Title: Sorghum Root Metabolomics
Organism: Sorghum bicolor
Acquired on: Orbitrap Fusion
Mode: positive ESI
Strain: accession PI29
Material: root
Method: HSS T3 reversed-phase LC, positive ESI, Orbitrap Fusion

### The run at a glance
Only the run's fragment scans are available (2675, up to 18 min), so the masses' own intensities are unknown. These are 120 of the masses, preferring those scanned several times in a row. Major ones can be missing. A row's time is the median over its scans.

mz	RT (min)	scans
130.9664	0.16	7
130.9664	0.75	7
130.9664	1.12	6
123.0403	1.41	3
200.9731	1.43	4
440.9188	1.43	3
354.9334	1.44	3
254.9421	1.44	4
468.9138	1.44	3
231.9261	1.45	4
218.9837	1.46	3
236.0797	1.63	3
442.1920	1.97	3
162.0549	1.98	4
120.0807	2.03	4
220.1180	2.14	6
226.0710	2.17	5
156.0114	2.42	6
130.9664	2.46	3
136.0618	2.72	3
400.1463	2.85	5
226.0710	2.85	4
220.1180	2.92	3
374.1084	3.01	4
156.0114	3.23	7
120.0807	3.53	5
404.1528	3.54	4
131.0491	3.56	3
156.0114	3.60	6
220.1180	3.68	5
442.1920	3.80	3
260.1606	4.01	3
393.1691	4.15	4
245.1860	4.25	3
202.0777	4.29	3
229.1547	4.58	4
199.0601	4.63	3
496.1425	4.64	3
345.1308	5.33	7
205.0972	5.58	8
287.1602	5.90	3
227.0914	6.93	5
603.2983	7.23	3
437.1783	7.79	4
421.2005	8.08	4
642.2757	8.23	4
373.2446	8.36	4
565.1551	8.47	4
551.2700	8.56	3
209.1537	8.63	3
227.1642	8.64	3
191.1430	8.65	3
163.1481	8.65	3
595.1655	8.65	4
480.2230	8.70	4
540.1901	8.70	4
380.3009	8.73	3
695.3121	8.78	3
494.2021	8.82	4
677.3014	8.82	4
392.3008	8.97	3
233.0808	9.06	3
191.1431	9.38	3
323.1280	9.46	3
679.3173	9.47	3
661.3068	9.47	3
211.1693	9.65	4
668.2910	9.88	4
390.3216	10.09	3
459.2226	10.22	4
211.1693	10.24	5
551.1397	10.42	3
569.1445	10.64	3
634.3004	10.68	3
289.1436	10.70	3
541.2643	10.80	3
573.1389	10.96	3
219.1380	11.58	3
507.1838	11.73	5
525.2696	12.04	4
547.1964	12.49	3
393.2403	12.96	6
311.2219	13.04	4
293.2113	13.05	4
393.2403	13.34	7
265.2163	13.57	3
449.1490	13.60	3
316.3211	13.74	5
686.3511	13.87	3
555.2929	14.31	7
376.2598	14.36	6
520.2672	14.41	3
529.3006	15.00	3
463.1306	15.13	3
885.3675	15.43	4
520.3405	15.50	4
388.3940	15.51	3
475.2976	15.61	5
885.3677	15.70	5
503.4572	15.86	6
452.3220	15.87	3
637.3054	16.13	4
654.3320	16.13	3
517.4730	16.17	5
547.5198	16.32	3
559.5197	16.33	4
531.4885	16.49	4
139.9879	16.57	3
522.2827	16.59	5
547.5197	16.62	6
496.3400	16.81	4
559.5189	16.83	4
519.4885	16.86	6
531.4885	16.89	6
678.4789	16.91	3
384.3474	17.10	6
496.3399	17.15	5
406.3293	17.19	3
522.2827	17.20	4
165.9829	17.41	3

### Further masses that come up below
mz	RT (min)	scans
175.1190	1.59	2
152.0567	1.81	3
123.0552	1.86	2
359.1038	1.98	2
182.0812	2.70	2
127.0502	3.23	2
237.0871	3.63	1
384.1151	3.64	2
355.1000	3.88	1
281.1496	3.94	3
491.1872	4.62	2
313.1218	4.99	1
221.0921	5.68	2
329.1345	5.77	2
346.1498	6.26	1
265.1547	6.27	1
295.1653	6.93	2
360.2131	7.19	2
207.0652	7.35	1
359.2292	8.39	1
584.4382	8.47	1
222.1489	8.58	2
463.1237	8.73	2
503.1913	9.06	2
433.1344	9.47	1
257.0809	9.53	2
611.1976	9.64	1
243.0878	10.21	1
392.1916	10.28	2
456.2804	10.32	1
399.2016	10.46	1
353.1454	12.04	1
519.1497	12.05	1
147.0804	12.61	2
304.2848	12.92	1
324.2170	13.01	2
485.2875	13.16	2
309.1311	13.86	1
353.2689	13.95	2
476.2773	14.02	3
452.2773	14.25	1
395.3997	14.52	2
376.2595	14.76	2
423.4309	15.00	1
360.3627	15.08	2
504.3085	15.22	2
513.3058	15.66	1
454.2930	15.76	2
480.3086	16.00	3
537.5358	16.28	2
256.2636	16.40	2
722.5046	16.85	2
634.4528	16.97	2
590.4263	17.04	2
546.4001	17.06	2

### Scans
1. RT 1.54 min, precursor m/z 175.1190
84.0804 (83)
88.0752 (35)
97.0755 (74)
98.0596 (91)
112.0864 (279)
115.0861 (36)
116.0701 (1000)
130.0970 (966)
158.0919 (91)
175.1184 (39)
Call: Best structure, with high confidence: Arginine, NC(N)=NCCCC(N)C(=O)O (C6H14N4O2, [M+H]+).
Structure candidates for C6H14N4O2 [M+H]+, most likely first: Arginine, NC(N)=NCCCC(N)C(=O)O 91% | something else 9%
Annotated peaks: 84.0804: C5H10N+ | 97.0755: C5H9N2+ | 98.0596: C5H8NO+ | 112.0864: C5H10N3+ | 116.0701: C5H10NO2+ (piece *CCCC(N)C(=O)O) | 130.0970: C5H12N3O+ | 158.0919: C6H12N3O2+ | 175.1184: C6H15N4O2+ (precursor)

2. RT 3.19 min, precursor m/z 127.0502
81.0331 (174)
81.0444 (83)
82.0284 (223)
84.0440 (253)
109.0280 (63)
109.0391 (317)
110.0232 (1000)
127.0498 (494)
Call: Likely Thymine, Cc1cnc(O)nc1O (C5H6N2O2, [M+H]+).
Structure candidates for C5H6N2O2 [M+H]+, most likely first: Thymine, Cc1cnc(O)nc1O 88% | something else 12%
Annotated peaks: 81.0444: C4H5N2+ | 82.0284: C4H4NO+ | 84.0440: C4H6NO+ | 109.0391: C5H5N2O+ | 110.0232: C5H4NO2+ | 127.0498: C5H7N2O2+ (precursor)

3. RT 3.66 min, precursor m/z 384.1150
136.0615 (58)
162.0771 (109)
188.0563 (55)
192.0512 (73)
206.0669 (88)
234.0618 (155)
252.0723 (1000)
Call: S-N6-succinyladenosine, C14H17N5O8, [M+H]+, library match (level 2). SMILES c1nc(NC(CC(=O)O)C(=O)O)c2ncn(C3OC(CO)C(O)C3O)c2n1.
Annotated peaks: 136.0615: C5H6N5+ protonated adenine | 162.0771: C7H8N5+ | 188.0563: C8H6N5O+ | 192.0512: C7H6N5O2+ | 206.0669: C8H8N5O2+ | 234.0618: C9H8N5O3+ | 252.0723: C9H10N5O4+ (piece *n1cnc2c(NC(CC(=O)O)C(=O)O)ncnc21)

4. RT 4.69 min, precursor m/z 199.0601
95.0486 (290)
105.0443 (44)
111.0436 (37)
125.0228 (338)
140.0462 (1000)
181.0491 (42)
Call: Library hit: Syringic acid; C9H10O5; [M+H]+; COc1cc(C(=O)O)cc(OC)c1O. Regioisomers cannot be ruled out by MS2.
Annotated peaks: 95.0486: C6H7O+ | 111.0436: C6H7O2+ | 125.0228: C6H5O3+ | 140.0462: C7H8O3+• | 181.0491: C9H9O4+

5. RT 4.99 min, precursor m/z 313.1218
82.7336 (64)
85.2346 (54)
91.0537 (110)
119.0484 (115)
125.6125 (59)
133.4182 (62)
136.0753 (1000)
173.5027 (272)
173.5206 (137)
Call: Likely Tyr-Met, CSCCC(NC(=O)C(N)Cc1ccc(O)cc1)C(=O)O or a close isomer (C14H20N2O4S, [M+H]+).
Annotated peaks: 91.0537: C7H7+ | 119.0484: C8H7O+ | 136.0753: C8H10NO+

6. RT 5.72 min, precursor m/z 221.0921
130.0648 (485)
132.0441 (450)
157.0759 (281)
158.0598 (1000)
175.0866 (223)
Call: Tentatively Oxindolylalanine, NC(CC1C(=O)Nc2ccccc21)C(=O)O (C11H12N2O3, [M+H]+).
Structure candidates for C11H12N2O3 [M+H]+, most likely first: Oxindolylalanine, NC(CC1C(=O)Nc2ccccc21)C(=O)O 57% | O=C(O)C1CC2c3ccccc3NOC2N1 6% | O=C(O)C1CC2(O)c3ccccc3NC2N1 5% | something else 32%
Annotated peaks: 130.0648: C9H8N+ | 132.0441: C8H6NO+ | 157.0759: C10H9N2+ | 158.0598: C10H8NO+ | 175.0866: C10H11N2O+

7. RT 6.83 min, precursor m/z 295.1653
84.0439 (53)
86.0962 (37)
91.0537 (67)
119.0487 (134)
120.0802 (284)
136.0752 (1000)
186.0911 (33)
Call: C15H22N2O4, seen as [M+H]+. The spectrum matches H-Tyr-Leu-OH, CC(C)CC(NC(=O)C(N)Cc1ccc(O)cc1)C(=O)O (MSI level 2). No standard was run, so an isomer is possible.
Annotated peaks: 84.0439: C4H6NO+ | 86.0962: C5H12N+ | 91.0537: C7H7+ | 119.0487: C8H7O+ | 120.0802: C8H10N+ | 136.0752: C8H10NO+

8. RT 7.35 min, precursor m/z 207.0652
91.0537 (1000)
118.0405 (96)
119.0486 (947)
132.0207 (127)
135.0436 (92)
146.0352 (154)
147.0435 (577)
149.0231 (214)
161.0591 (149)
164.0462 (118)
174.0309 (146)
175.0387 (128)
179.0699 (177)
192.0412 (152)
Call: Neutral formula C11H12O5 ([M+H-H2O]+); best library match Sinapic acid, SMILES COc1cc(C=CC(=O)O)cc(OC)c1O. Stereochemistry is not determined.
Annotated peaks: 91.0537: C7H7+ benzyl/tropylium | 119.0486: C8H7O+ | 135.0436: C8H7O2+ | 146.0352: C9H6O2+• | 147.0435: C9H7O2+ coumaroyl acylium | 149.0231: C8H5O3+ | 164.0462: C9H8O3+• | 174.0309: C10H6O3+• | 175.0387: C10H7O3+ | 179.0699: C10H11O3+ | 192.0412: C10H8O4+•

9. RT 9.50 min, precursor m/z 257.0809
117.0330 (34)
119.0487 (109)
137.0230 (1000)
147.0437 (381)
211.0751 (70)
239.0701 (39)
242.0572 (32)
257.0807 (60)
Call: Likely isoliquiritigenin, O=C(C=Cc1ccc(O)cc1)c1ccc(O)cc1O or a close isomer (C15H12O4, [M+H]+).
Structure candidates for C15H12O4 [M+H]+, most likely first: isoliquiritigenin, O=C(C=Cc1ccc(O)cc1)c1ccc(O)cc1O 30% | Liquiritigenin, O=C1CC(c2ccc(O)cc2)Oc2cc(O)ccc21 12% | something else 58%
Annotated peaks: 119.0487: C8H7O+ | 137.0230: C7H5O3+ | 147.0437: C9H7O2+ | 211.0751: C14H11O2+ | 257.0807: C15H13O4+ (precursor)

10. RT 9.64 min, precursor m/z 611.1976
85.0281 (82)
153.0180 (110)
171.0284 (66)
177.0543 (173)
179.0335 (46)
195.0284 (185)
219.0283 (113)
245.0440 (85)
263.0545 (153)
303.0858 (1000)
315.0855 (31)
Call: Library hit: Hesperidin; C28H34O15; [M+H]+; OC1C(C)OC(OCC2OC(Oc3cc(O)c4c(c3)OC(c3ccc(OC)c(O)c3)CC4=O)C(O)C(O)C2O)C(O)C1O. The isomer Neohesperidin (COc1ccc(C2CC(=O)c3c(O)cc(OC4OC(CO)C(O)C(O)C4OC4OC(C)C(O)C(O)C4O)cc3O2)cc1O) fits about as well.
Annotated peaks: 85.0281: C4H5O2+ | 153.0180: C7H5O4+ | 177.0543: C10H9O3+ | 179.0335: C9H7O4+ | 195.0284: C9H7O5+ | 219.0283: C11H7O5+ | 245.0440: C13H9O5+ | 263.0545: C13H11O6+ | 303.0858: C16H15O6+ | 315.0855: C17H15O6+

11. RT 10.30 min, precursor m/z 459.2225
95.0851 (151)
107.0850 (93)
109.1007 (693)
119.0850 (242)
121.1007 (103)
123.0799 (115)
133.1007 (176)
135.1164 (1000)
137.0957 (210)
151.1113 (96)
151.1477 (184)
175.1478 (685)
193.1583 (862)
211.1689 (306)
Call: Tentatively CC1=CC(=O)CC(C)(C)C1CCC(C)OC1OC(COC(=O)CC(=O)O)C(O)C(O)C1O or a related isomer (C22H34O10, [M+H]+).
Annotated peaks: 95.0851: C7H11+ | 107.0850: C8H11+ | 109.1007: C8H13+ | 119.0850: C9H11+ | 121.1007: C9H13+ | 123.0799: C8H11O+ | 133.1007: C10H13+ | 135.1164: C10H15+ | 137.0957: C9H13O+ | 151.1113: C10H15O+ | 151.1477: C11H19+ | 175.1478: C13H19+ | 193.1583: C13H21O+ | 211.1689: C13H23O2+

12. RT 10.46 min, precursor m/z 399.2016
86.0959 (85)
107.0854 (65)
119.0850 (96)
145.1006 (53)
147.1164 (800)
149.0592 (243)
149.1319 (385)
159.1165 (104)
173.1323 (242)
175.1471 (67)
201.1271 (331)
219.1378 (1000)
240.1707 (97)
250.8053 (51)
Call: Tentatively Ptaquiloside, CC1=CC2(OC3OC(CO)C(O)C(O)C3O)CC(C)C(=O)C2C(C)(O)C12CC2 or a related isomer (C20H30O8, [M+H]+).
Structure candidates for C20H30O8 [M+H]+, most likely first: Ptaquiloside, CC1=CC2(OC3OC(CO)C(O)C(O)C3O)CC(C)C(=O)C2C(C)(O)C12CC2 13% | something else 87%
Annotated peaks: 107.0854: C8H11+ | 119.0850: C9H11+ | 145.1006: C11H13+ | 147.1164: C11H15+ | 149.0592: C9H9O2+ | 149.1319: C11H17+ | 159.1165: C12H15+ | 173.1323: C13H17+ | 175.1471: C13H19+ | 201.1271: C14H17O+ | 219.1378: C14H19O2+

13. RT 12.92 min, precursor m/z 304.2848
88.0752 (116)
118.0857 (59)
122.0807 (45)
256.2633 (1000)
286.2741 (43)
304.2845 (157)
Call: Tentatively N,N-bis(2-hydroxyethyl)tridecan-1-amine oxide, CCCCCCCCCCCCC[N+]([O-])(CCO)CCO or a related isomer (C17H37NO3, [M+H]+).
Annotated peaks: 88.0752: C4H10NO+ | 118.0857: C5H12NO2+ | 122.0807: C4H12NO3+ | 256.2633: C16H34NO+ | 304.2845: C17H38NO3+ (precursor)

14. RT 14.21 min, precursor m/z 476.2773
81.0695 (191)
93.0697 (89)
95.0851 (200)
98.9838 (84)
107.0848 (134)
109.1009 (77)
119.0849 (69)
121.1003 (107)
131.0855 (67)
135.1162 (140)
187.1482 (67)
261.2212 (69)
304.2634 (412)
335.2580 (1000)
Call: Level 3: LPE 18:3 | C23H42NO7P | [M+H]+.
Annotated peaks: 81.0695: C6H9+ | 93.0697: C7H9+ | 95.0851: C7H11+ | 98.9838: H4O4P+ | 107.0848: C8H11+ | 109.1009: C8H13+ | 119.0849: C9H11+ | 121.1003: C9H13+ | 131.0855: C10H11+ | 135.1162: C10H15+ | 187.1482: C14H19+ | 261.2212: C18H29O+ | 304.2634: C20H34NO+

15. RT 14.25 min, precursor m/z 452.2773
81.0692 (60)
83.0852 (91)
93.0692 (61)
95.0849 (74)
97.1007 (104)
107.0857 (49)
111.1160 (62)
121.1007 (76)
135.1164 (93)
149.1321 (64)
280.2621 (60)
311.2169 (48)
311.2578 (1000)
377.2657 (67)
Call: Fragments are those of a lysophosphatidylethanolamine. Mass fits LPE 16:1, C21H42NO7P, as [M+H]+.
Annotated peaks: 81.0692: C6H9+ | 83.0852: C6H11+ | 93.0692: C7H9+ | 95.0849: C7H11+ | 97.1007: C7H13+ | 107.0857: C8H11+ | 111.1160: C8H15+ | 121.1007: C9H13+ | 135.1164: C10H15+ | 149.1321: C11H17+ | 280.2621: C18H34NO+ | 311.2578: C19H35O3+

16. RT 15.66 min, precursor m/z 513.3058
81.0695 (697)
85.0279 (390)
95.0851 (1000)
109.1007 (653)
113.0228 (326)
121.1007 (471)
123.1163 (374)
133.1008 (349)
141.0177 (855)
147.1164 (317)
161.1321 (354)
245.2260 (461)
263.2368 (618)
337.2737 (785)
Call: Tentatively CCCCCCCCC=CCCCCCCCC(=O)OCC(O)COC(=O)CC(O)(CC(=O)O)C(=O)O or a related isomer (C27H46O10, [M+H-H2O]+).
Annotated peaks: 81.0695: C6H9+ | 85.0279: C4H5O2+ | 95.0851: C7H11+ | 109.1007: C8H13+ | 113.0228: C5H5O3+ | 121.1007: C9H13+ | 123.1163: C9H15+ | 133.1008: C10H13+ | 141.0177: C6H5O4+ | 147.1164: C11H15+ | 161.1321: C12H17+ | 245.2260: C18H29+ | 263.2368: C18H31O+

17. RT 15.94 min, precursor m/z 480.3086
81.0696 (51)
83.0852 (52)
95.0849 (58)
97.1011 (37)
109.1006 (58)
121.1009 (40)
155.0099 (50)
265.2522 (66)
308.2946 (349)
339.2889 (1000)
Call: lysophosphatidylethanolamine; LPE 18:1; C23H46NO7P; [M+H]+. The chain is known only by its carbons and double bonds.
Annotated peaks: 81.0696: C6H9+ | 83.0852: C6H11+ | 95.0849: C7H11+ | 109.1006: C8H13+ | 155.0099: C3H8O5P+ | 265.2522: C18H33O+ | 308.2946: C20H38NO+ | 339.2889: C21H39O3+

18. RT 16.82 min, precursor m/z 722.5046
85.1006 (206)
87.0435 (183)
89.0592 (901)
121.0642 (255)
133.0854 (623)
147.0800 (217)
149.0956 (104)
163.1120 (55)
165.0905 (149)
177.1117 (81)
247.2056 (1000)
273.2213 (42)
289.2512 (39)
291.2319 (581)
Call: Tentatively CCCCCCCCCc1ccc(OCCOCCOCCOCCOCCOCCOCCOCCOCCOCCOCCO)cc1 or a related isomer (C37H68O12, [M+NH4]+). Class: Phenol ethers.
Structure candidates for C37H68O12 [M+NH4]+, most likely first: CCCCCCCCCc1ccc(OCCOCCOCCOCCOCCOCCOCCOCCOCCOCCOCCO)cc1 37% | CCCCCCC(C)(C)c1ccc(OCCOCCOCCOCCOCCOCCOCCOCCOCCOCCOCCO)cc1 11% | CCC(C)CCC(CC)c1ccc(OCCOCCOCCOCCOCCOCCOCCOCCOCCOCCOCCO)cc1 6% | something else 46%
Annotated peaks: 85.1006: C6H13+ | 87.0435: C4H7O2+ | 89.0592: C4H9O2+ | 121.0642: C8H9O+ | 133.0854: C6H13O3+ | 147.0800: C10H11O+ | 149.0956: C10H13O+ | 163.1120: C11H15O+ | 165.0905: C10H13O2+ | 177.1117: C8H17O4+ | 247.2056: C17H27O+ | 273.2213: C19H29O+

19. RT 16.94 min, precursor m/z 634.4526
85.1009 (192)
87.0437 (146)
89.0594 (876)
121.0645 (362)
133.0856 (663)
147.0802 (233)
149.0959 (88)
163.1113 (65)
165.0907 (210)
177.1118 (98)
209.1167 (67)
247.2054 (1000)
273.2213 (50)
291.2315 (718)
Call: Formula C33H60O10, ion [M+NH4]+. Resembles Nonoxynol-9 (CCCCCCCCCc1ccc(OCCOCCOCCOCCOCCOCCOCCOCCOCCO)cc1) but not peak for peak; possibly an isomer.
Annotated peaks: 85.1009: C6H13+ | 87.0437: C4H7O2+ | 89.0594: C4H9O2+ | 121.0645: C8H9O+ | 133.0856: C6H13O3+ | 147.0802: C10H11O+ | 149.0959: C10H13O+ | 163.1113: C11H15O+ | 165.0907: C10H13O2+ | 177.1118: C8H17O4+ | 209.1167: C12H17O3+ | 247.2054: C17H27O+ | 273.2213: C19H29O+ | 291.2315: C19H31O2+

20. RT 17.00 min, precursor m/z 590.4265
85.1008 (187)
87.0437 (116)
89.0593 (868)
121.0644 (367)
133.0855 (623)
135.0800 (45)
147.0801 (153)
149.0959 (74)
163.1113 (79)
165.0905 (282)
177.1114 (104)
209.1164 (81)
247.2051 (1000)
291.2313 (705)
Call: Tentatively CCCCCCCCCc1ccc(OCCOCCOCCOCCOCCOCCOCCOCCO)cc1 or a related isomer (C31H56O9, [M+NH4]+).
Structure candidates for C31H56O9 [M+NH4]+, most likely first: CCCCCCCCCc1ccc(OCCOCCOCCOCCOCCOCCOCCOCCO)cc1 30% | CCCCCCC(C)(C)c1ccc(OCCOCCOCCOCCOCCOCCOCCOCCO)cc1 20% | something else 50%
Annotated peaks: 85.1008: C6H13+ | 87.0437: C4H7O2+ | 121.0644: C8H9O+ | 135.0800: C9H11O+ | 147.0801: C10H11O+ | 149.0959: C10H13O+ | 163.1113: C11H15O+ | 165.0905: C10H13O2+ | 209.1164: C12H17O3+ | 247.2051: C17H27O+ | 291.2313: C19H31O2+

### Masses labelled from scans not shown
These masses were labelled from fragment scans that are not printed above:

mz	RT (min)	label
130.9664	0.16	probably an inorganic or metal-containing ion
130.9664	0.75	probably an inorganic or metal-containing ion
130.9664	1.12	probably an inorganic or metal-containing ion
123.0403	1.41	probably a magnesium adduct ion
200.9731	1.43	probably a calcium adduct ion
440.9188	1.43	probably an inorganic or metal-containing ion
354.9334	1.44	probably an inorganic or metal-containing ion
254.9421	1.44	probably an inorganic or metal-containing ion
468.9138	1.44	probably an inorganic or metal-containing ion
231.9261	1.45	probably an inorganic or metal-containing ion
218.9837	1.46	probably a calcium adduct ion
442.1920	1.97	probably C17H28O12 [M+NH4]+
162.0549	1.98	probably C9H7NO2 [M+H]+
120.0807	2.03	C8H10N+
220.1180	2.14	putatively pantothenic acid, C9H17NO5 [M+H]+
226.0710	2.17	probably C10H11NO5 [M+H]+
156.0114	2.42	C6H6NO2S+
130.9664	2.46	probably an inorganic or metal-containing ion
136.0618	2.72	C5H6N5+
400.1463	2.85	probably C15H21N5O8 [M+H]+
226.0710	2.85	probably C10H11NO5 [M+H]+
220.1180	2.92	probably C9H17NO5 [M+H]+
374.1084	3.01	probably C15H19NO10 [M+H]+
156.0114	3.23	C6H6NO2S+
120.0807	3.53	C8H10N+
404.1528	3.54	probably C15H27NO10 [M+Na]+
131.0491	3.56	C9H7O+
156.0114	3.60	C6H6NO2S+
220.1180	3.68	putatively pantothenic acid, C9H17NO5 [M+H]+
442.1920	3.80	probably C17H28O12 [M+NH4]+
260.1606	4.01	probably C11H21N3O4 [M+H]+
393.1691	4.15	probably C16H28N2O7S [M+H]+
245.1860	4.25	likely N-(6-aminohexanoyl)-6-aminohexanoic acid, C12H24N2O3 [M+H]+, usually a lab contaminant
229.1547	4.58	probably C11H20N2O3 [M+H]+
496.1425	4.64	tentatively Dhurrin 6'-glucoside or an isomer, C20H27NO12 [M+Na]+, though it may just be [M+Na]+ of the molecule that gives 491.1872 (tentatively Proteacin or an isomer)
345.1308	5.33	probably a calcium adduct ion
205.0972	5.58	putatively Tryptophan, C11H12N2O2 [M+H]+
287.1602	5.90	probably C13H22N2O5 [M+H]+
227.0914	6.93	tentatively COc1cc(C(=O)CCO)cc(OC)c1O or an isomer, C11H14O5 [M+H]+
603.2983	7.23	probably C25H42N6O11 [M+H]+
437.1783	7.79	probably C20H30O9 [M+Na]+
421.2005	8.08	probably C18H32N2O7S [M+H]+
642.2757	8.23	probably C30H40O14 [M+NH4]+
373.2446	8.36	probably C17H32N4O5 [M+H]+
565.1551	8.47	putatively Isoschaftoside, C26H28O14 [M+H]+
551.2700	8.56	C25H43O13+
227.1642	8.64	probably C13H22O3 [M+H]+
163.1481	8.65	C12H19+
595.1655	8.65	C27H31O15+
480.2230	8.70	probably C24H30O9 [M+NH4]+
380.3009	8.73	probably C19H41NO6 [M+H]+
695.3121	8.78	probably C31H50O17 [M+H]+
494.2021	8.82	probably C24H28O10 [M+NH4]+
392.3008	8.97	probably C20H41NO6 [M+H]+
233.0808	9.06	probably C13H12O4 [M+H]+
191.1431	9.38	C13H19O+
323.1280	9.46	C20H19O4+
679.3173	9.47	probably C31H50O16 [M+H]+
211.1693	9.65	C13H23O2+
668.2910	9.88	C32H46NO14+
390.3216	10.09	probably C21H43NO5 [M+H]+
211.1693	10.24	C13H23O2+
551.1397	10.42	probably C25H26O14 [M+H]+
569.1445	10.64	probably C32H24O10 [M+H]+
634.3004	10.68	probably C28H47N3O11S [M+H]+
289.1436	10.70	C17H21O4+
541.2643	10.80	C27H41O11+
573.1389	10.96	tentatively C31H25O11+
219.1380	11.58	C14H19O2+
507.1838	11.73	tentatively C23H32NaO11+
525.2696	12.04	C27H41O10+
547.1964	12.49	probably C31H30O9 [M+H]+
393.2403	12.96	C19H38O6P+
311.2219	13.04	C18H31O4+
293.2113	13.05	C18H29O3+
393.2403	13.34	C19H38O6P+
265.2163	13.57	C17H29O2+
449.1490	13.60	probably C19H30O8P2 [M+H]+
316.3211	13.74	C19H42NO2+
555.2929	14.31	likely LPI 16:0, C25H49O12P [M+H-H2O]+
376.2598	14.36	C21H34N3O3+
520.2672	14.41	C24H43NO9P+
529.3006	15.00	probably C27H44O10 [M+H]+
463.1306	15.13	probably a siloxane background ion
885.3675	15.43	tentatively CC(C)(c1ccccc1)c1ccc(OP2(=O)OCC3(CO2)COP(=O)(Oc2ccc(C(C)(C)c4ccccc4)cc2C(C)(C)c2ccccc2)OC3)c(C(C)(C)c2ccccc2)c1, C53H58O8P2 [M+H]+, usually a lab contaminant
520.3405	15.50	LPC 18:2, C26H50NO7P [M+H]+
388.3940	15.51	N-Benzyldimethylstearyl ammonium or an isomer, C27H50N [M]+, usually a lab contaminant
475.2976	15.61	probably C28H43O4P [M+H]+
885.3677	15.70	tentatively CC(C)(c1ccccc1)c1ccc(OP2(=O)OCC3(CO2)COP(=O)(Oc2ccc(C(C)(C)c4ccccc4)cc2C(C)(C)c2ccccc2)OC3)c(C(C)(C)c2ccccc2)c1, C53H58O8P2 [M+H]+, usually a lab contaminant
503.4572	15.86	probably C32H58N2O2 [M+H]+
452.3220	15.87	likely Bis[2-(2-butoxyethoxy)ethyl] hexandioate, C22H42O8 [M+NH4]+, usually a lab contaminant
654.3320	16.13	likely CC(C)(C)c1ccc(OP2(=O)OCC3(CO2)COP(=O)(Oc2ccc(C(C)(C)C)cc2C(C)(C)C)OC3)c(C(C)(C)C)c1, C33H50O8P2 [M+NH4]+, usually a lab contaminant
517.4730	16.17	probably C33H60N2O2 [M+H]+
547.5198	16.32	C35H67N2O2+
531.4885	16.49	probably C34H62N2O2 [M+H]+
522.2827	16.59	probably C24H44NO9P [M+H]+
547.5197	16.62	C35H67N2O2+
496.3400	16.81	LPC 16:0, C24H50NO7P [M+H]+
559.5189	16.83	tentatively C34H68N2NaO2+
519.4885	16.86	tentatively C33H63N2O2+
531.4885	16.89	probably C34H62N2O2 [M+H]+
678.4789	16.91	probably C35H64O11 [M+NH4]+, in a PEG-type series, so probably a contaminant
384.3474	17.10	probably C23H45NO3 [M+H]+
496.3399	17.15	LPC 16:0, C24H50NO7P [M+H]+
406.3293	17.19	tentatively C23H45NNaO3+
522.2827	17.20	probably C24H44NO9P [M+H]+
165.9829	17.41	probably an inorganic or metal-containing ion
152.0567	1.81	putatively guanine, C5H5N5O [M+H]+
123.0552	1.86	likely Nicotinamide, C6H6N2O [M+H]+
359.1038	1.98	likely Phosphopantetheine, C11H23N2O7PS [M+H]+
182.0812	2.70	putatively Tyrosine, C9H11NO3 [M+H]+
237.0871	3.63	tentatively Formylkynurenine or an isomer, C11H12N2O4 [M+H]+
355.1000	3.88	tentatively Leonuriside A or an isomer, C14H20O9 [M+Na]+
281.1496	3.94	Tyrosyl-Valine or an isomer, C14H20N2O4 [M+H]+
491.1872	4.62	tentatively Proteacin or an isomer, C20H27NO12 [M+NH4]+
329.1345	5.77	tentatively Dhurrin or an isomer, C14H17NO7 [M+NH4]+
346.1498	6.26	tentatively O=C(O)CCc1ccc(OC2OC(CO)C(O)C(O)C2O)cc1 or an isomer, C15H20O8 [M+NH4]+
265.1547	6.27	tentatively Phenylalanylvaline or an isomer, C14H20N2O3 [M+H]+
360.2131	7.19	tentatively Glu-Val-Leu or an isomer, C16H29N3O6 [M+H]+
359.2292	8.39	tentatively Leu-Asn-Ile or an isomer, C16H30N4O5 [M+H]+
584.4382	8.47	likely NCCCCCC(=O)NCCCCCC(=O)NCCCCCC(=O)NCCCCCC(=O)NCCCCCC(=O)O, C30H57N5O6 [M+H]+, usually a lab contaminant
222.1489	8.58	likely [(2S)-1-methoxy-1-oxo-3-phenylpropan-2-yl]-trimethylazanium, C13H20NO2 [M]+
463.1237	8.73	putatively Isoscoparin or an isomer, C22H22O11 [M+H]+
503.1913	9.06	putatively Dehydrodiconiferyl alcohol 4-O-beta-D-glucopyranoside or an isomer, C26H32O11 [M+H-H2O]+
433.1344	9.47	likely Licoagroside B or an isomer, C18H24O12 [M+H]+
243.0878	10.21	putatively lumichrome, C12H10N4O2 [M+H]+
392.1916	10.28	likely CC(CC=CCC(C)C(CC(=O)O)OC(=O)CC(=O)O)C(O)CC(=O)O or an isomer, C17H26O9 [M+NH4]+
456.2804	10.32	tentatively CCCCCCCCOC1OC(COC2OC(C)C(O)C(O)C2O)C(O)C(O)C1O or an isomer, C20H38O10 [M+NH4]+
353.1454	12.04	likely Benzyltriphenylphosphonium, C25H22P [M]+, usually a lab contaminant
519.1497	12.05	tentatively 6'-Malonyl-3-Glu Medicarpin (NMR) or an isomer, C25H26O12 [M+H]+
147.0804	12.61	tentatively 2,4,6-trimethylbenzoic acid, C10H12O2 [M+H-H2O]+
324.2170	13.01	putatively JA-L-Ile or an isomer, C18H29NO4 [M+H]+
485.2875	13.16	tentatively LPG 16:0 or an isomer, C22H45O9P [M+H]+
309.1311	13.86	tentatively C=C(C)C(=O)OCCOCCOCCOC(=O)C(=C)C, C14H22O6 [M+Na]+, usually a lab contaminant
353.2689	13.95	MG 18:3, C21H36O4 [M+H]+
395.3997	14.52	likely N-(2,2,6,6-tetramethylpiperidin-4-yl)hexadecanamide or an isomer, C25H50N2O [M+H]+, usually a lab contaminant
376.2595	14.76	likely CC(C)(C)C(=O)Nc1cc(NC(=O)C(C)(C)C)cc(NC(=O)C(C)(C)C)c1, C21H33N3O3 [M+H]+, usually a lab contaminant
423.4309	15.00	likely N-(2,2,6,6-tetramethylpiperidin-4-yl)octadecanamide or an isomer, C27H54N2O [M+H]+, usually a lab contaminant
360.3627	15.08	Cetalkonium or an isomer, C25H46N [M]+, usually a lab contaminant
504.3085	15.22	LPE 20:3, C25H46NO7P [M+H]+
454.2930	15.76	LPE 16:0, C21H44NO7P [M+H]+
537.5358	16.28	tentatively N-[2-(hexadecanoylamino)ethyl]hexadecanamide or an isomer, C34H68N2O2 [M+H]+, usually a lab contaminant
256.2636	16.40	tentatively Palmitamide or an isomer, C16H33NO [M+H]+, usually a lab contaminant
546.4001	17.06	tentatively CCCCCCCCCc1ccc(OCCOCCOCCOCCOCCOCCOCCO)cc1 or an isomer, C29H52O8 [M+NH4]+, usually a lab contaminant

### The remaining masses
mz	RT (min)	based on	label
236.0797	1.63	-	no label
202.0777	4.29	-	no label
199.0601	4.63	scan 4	putatively Syringic acid, C9H10O5 [M+H]+
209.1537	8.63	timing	probably [M+H-H2O]+ of the molecule that gives 227.1642 (C13H22O3)
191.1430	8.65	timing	probably [M+H-2H2O]+ of the molecule that gives 227.1642 (C13H22O3)
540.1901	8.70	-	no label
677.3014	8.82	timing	probably [M+H-H2O]+ of the molecule that gives 695.3121 (C31H50O17)
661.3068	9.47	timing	probably [M+H-H2O]+ of the molecule that gives 679.3173 (C31H50O16)
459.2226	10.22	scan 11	tentatively CC1=CC(=O)CC(C)(C)C1CCC(C)OC1OC(COC(=O)CC(=O)O)C(O)C(O)C1O or an isomer, C22H34O10 [M+H]+
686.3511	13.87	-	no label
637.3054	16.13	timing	probably [M+H]+ of the molecule that gives 654.3320 (C33H50O8P2), usually a lab contaminant
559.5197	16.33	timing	probably [M+Na]+ of the molecule that gives 537.5358 (tentatively N-[2-(hexadecanoylamino)ethyl]hexadecanamide or an isomer), usually a lab contaminant
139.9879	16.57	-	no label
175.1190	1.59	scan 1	Arginine, C6H14N4O2 [M+H]+
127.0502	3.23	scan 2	likely Thymine, C5H6N2O2 [M+H]+
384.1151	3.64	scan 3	putatively S-N6-succinyladenosine, C14H17N5O8 [M+H]+
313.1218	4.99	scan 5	likely Tyr-Met or an isomer, C14H20N2O4S [M+H]+
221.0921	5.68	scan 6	tentatively Oxindolylalanine, C11H12N2O3 [M+H]+
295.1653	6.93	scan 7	putatively H-Tyr-Leu-OH or an isomer, C15H22N2O4 [M+H]+
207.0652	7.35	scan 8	putatively Sinapic acid, C11H12O5 [M+H-H2O]+
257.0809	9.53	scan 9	likely isoliquiritigenin or an isomer, C15H12O4 [M+H]+
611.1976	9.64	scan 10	putatively Hesperidin or an isomer, C28H34O15 [M+H]+
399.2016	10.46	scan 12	tentatively Ptaquiloside or an isomer, C20H30O8 [M+H]+
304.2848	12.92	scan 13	tentatively N,N-bis(2-hydroxyethyl)tridecan-1-amine oxide or an isomer, C17H37NO3 [M+H]+, usually a lab contaminant
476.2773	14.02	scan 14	LPE 18:3, C23H42NO7P [M+H]+
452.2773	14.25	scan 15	LPE 16:1, C21H42NO7P [M+H]+
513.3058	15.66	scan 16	tentatively CCCCCCCCC=CCCCCCCCC(=O)OCC(O)COC(=O)CC(O)(CC(=O)O)C(=O)O or an isomer, C27H46O10 [M+H-H2O]+
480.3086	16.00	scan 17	LPE 18:1, C23H46NO7P [M+H]+
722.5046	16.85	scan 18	tentatively CCCCCCCCCc1ccc(OCCOCCOCCOCCOCCOCCOCCOCCOCCOCCOCCO)cc1 or an isomer, C37H68O12 [M+NH4]+, usually a lab contaminant
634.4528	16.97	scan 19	tentatively Nonoxynol-9 or an isomer, C33H60O10 [M+NH4]+, usually a lab contaminant
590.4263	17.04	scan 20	tentatively CCCCCCCCCc1ccc(OCCOCCOCCOCCOCCOCCOCCOCCO)cc1 or an isomer, C31H56O9 [M+NH4]+, usually a lab contaminant

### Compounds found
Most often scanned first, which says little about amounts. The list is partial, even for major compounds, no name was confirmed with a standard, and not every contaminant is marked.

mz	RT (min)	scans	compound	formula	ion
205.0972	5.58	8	putatively Tryptophan	C11H12N2O2	[M+H]+
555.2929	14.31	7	likely LPI 16:0	C25H49O12P	[M+H-H2O]+
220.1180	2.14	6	putatively pantothenic acid	C9H17NO5	[M+H]+
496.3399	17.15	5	LPC 16:0	C24H50NO7P	[M+H]+
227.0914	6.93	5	tentatively COc1cc(C(=O)CCO)cc(OC)c1O or an isomer	C11H14O5	[M+H]+
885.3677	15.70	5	tentatively CC(C)(c1ccccc1)c1ccc(OP2(=O)OCC3(CO2)COP(=O)(Oc2ccc(C(C)(C)c4ccccc4)cc2C(C)(C)c2ccccc2)OC3)c(C(C)(C)c2ccccc2)c1, usually a lab contaminant	C53H58O8P2	[M+H]+
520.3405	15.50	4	LPC 18:2	C26H50NO7P	[M+H]+
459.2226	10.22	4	tentatively CC1=CC(=O)CC(C)(C)C1CCC(C)OC1OC(COC(=O)CC(=O)O)C(O)C(O)C1O or an isomer	C22H34O10	[M+H]+
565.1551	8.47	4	putatively Isoschaftoside	C26H28O14	[M+H]+
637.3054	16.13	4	likely CC(C)(C)c1ccc(OP2(=O)OCC3(CO2)COP(=O)(Oc2ccc(C(C)(C)C)cc2C(C)(C)C)OC3)c(C(C)(C)C)c1, usually a lab contaminant	C33H50O8P2	probably [M+H]+
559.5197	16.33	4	tentatively N-[2-(hexadecanoylamino)ethyl]hexadecanamide or an isomer, usually a lab contaminant	C34H68N2O2	probably [M+Na]+
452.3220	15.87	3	likely Bis[2-(2-butoxyethoxy)ethyl] hexandioate, usually a lab contaminant	C22H42O8	[M+NH4]+
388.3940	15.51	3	N-Benzyldimethylstearyl ammonium or an isomer, usually a lab contaminant	C27H50N	[M]+
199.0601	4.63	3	putatively Syringic acid	C9H10O5	[M+H]+
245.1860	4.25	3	likely N-(6-aminohexanoyl)-6-aminohexanoic acid, usually a lab contaminant	C12H24N2O3	[M+H]+
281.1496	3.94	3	Tyrosyl-Valine or an isomer	C14H20N2O4	[M+H]+
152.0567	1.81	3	putatively guanine	C5H5N5O	[M+H]+
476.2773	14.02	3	LPE 18:3	C23H42NO7P	[M+H]+
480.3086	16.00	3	LPE 18:1	C23H46NO7P	[M+H]+
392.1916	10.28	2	likely CC(CC=CCC(C)C(CC(=O)O)OC(=O)CC(=O)O)C(O)CC(=O)O or an isomer	C17H26O9	[M+NH4]+
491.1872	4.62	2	tentatively Proteacin or an isomer	C20H27NO12	[M+NH4]+
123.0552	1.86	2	likely Nicotinamide	C6H6N2O	[M+H]+
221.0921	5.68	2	tentatively Oxindolylalanine	C11H12N2O3	[M+H]+
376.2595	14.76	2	likely CC(C)(C)C(=O)Nc1cc(NC(=O)C(C)(C)C)cc(NC(=O)C(C)(C)C)c1, usually a lab contaminant	C21H33N3O3	[M+H]+
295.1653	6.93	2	putatively H-Tyr-Leu-OH or an isomer	C15H22N2O4	[M+H]+
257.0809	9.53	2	likely isoliquiritigenin or an isomer	C15H12O4	[M+H]+
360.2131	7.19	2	tentatively Glu-Val-Leu or an isomer	C16H29N3O6	[M+H]+
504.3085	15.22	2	LPE 20:3	C25H46NO7P	[M+H]+
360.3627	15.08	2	Cetalkonium or an isomer, usually a lab contaminant	C25H46N	[M]+
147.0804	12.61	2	tentatively 2,4,6-trimethylbenzoic acid	C10H12O2	[M+H-H2O]+
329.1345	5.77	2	tentatively Dhurrin or an isomer	C14H17NO7	[M+NH4]+
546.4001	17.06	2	tentatively CCCCCCCCCc1ccc(OCCOCCOCCOCCOCCOCCOCCO)cc1 or an isomer, usually a lab contaminant	C29H52O8	[M+NH4]+
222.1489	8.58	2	likely [(2S)-1-methoxy-1-oxo-3-phenylpropan-2-yl]-trimethylazanium	C13H20NO2	[M]+
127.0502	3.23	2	likely Thymine	C5H6N2O2	[M+H]+
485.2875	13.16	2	tentatively LPG 16:0 or an isomer	C22H45O9P	[M+H]+
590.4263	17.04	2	tentatively CCCCCCCCCc1ccc(OCCOCCOCCOCCOCCOCCOCCOCCO)cc1 or an isomer, usually a lab contaminant	C31H56O9	[M+NH4]+
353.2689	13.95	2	MG 18:3	C21H36O4	[M+H]+
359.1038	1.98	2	likely Phosphopantetheine	C11H23N2O7PS	[M+H]+
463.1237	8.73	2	putatively Isoscoparin or an isomer	C22H22O11	[M+H]+
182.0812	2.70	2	putatively Tyrosine	C9H11NO3	[M+H]+
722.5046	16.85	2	tentatively CCCCCCCCCc1ccc(OCCOCCOCCOCCOCCOCCOCCOCCOCCOCCOCCO)cc1 or an isomer, usually a lab contaminant	C37H68O12	[M+NH4]+
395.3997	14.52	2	likely N-(2,2,6,6-tetramethylpiperidin-4-yl)hexadecanamide or an isomer, usually a lab contaminant	C25H50N2O	[M+H]+
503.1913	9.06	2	putatively Dehydrodiconiferyl alcohol 4-O-beta-D-glucopyranoside or an isomer	C26H32O11	[M+H-H2O]+
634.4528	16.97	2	tentatively Nonoxynol-9 or an isomer, usually a lab contaminant	C33H60O10	[M+NH4]+
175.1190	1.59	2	Arginine	C6H14N4O2	[M+H]+
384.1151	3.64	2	putatively S-N6-succinyladenosine	C14H17N5O8	[M+H]+
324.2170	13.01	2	putatively JA-L-Ile or an isomer	C18H29NO4	[M+H]+
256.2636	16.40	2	tentatively Palmitamide or an isomer, usually a lab contaminant	C16H33NO	[M+H]+
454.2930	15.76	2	LPE 16:0	C21H44NO7P	[M+H]+
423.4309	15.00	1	likely N-(2,2,6,6-tetramethylpiperidin-4-yl)octadecanamide or an isomer, usually a lab contaminant	C27H54N2O	[M+H]+
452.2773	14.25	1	LPE 16:1	C21H42NO7P	[M+H]+
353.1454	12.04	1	likely Benzyltriphenylphosphonium, usually a lab contaminant	C25H22P	[M]+
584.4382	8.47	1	likely NCCCCCC(=O)NCCCCCC(=O)NCCCCCC(=O)NCCCCCC(=O)NCCCCCC(=O)O, usually a lab contaminant	C30H57N5O6	[M+H]+
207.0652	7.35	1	putatively Sinapic acid	C11H12O5	[M+H-H2O]+
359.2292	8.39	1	tentatively Leu-Asn-Ile or an isomer	C16H30N4O5	[M+H]+
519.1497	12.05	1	tentatively 6'-Malonyl-3-Glu Medicarpin (NMR) or an isomer	C25H26O12	[M+H]+
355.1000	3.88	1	tentatively Leonuriside A or an isomer	C14H20O9	[M+Na]+
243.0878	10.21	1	putatively lumichrome	C12H10N4O2	[M+H]+
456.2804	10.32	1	tentatively CCCCCCCCOC1OC(COC2OC(C)C(O)C(O)C2O)C(O)C(O)C1O or an isomer	C20H38O10	[M+NH4]+
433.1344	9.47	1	likely Licoagroside B or an isomer	C18H24O12	[M+H]+
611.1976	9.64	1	putatively Hesperidin or an isomer	C28H34O15	[M+H]+
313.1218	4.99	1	likely Tyr-Met or an isomer	C14H20N2O4S	[M+H]+
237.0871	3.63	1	tentatively Formylkynurenine or an isomer	C11H12N2O4	[M+H]+
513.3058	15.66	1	tentatively CCCCCCCCC=CCCCCCCCC(=O)OCC(O)COC(=O)CC(O)(CC(=O)O)C(=O)O or an isomer	C27H46O10	[M+H-H2O]+
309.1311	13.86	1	tentatively C=C(C)C(=O)OCCOCCOCCOC(=O)C(=C)C, usually a lab contaminant	C14H22O6	[M+Na]+
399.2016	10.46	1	tentatively Ptaquiloside or an isomer	C20H30O8	[M+H]+
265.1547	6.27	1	tentatively Phenylalanylvaline or an isomer	C14H20N2O3	[M+H]+
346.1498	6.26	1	tentatively O=C(O)CCc1ccc(OC2OC(CO)C(O)C(O)C2O)cc1 or an isomer	C15H20O8	[M+NH4]+
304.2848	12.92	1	tentatively N,N-bis(2-hydroxyethyl)tridecan-1-amine oxide or an isomer, usually a lab contaminant	C17H37NO3	[M+H]+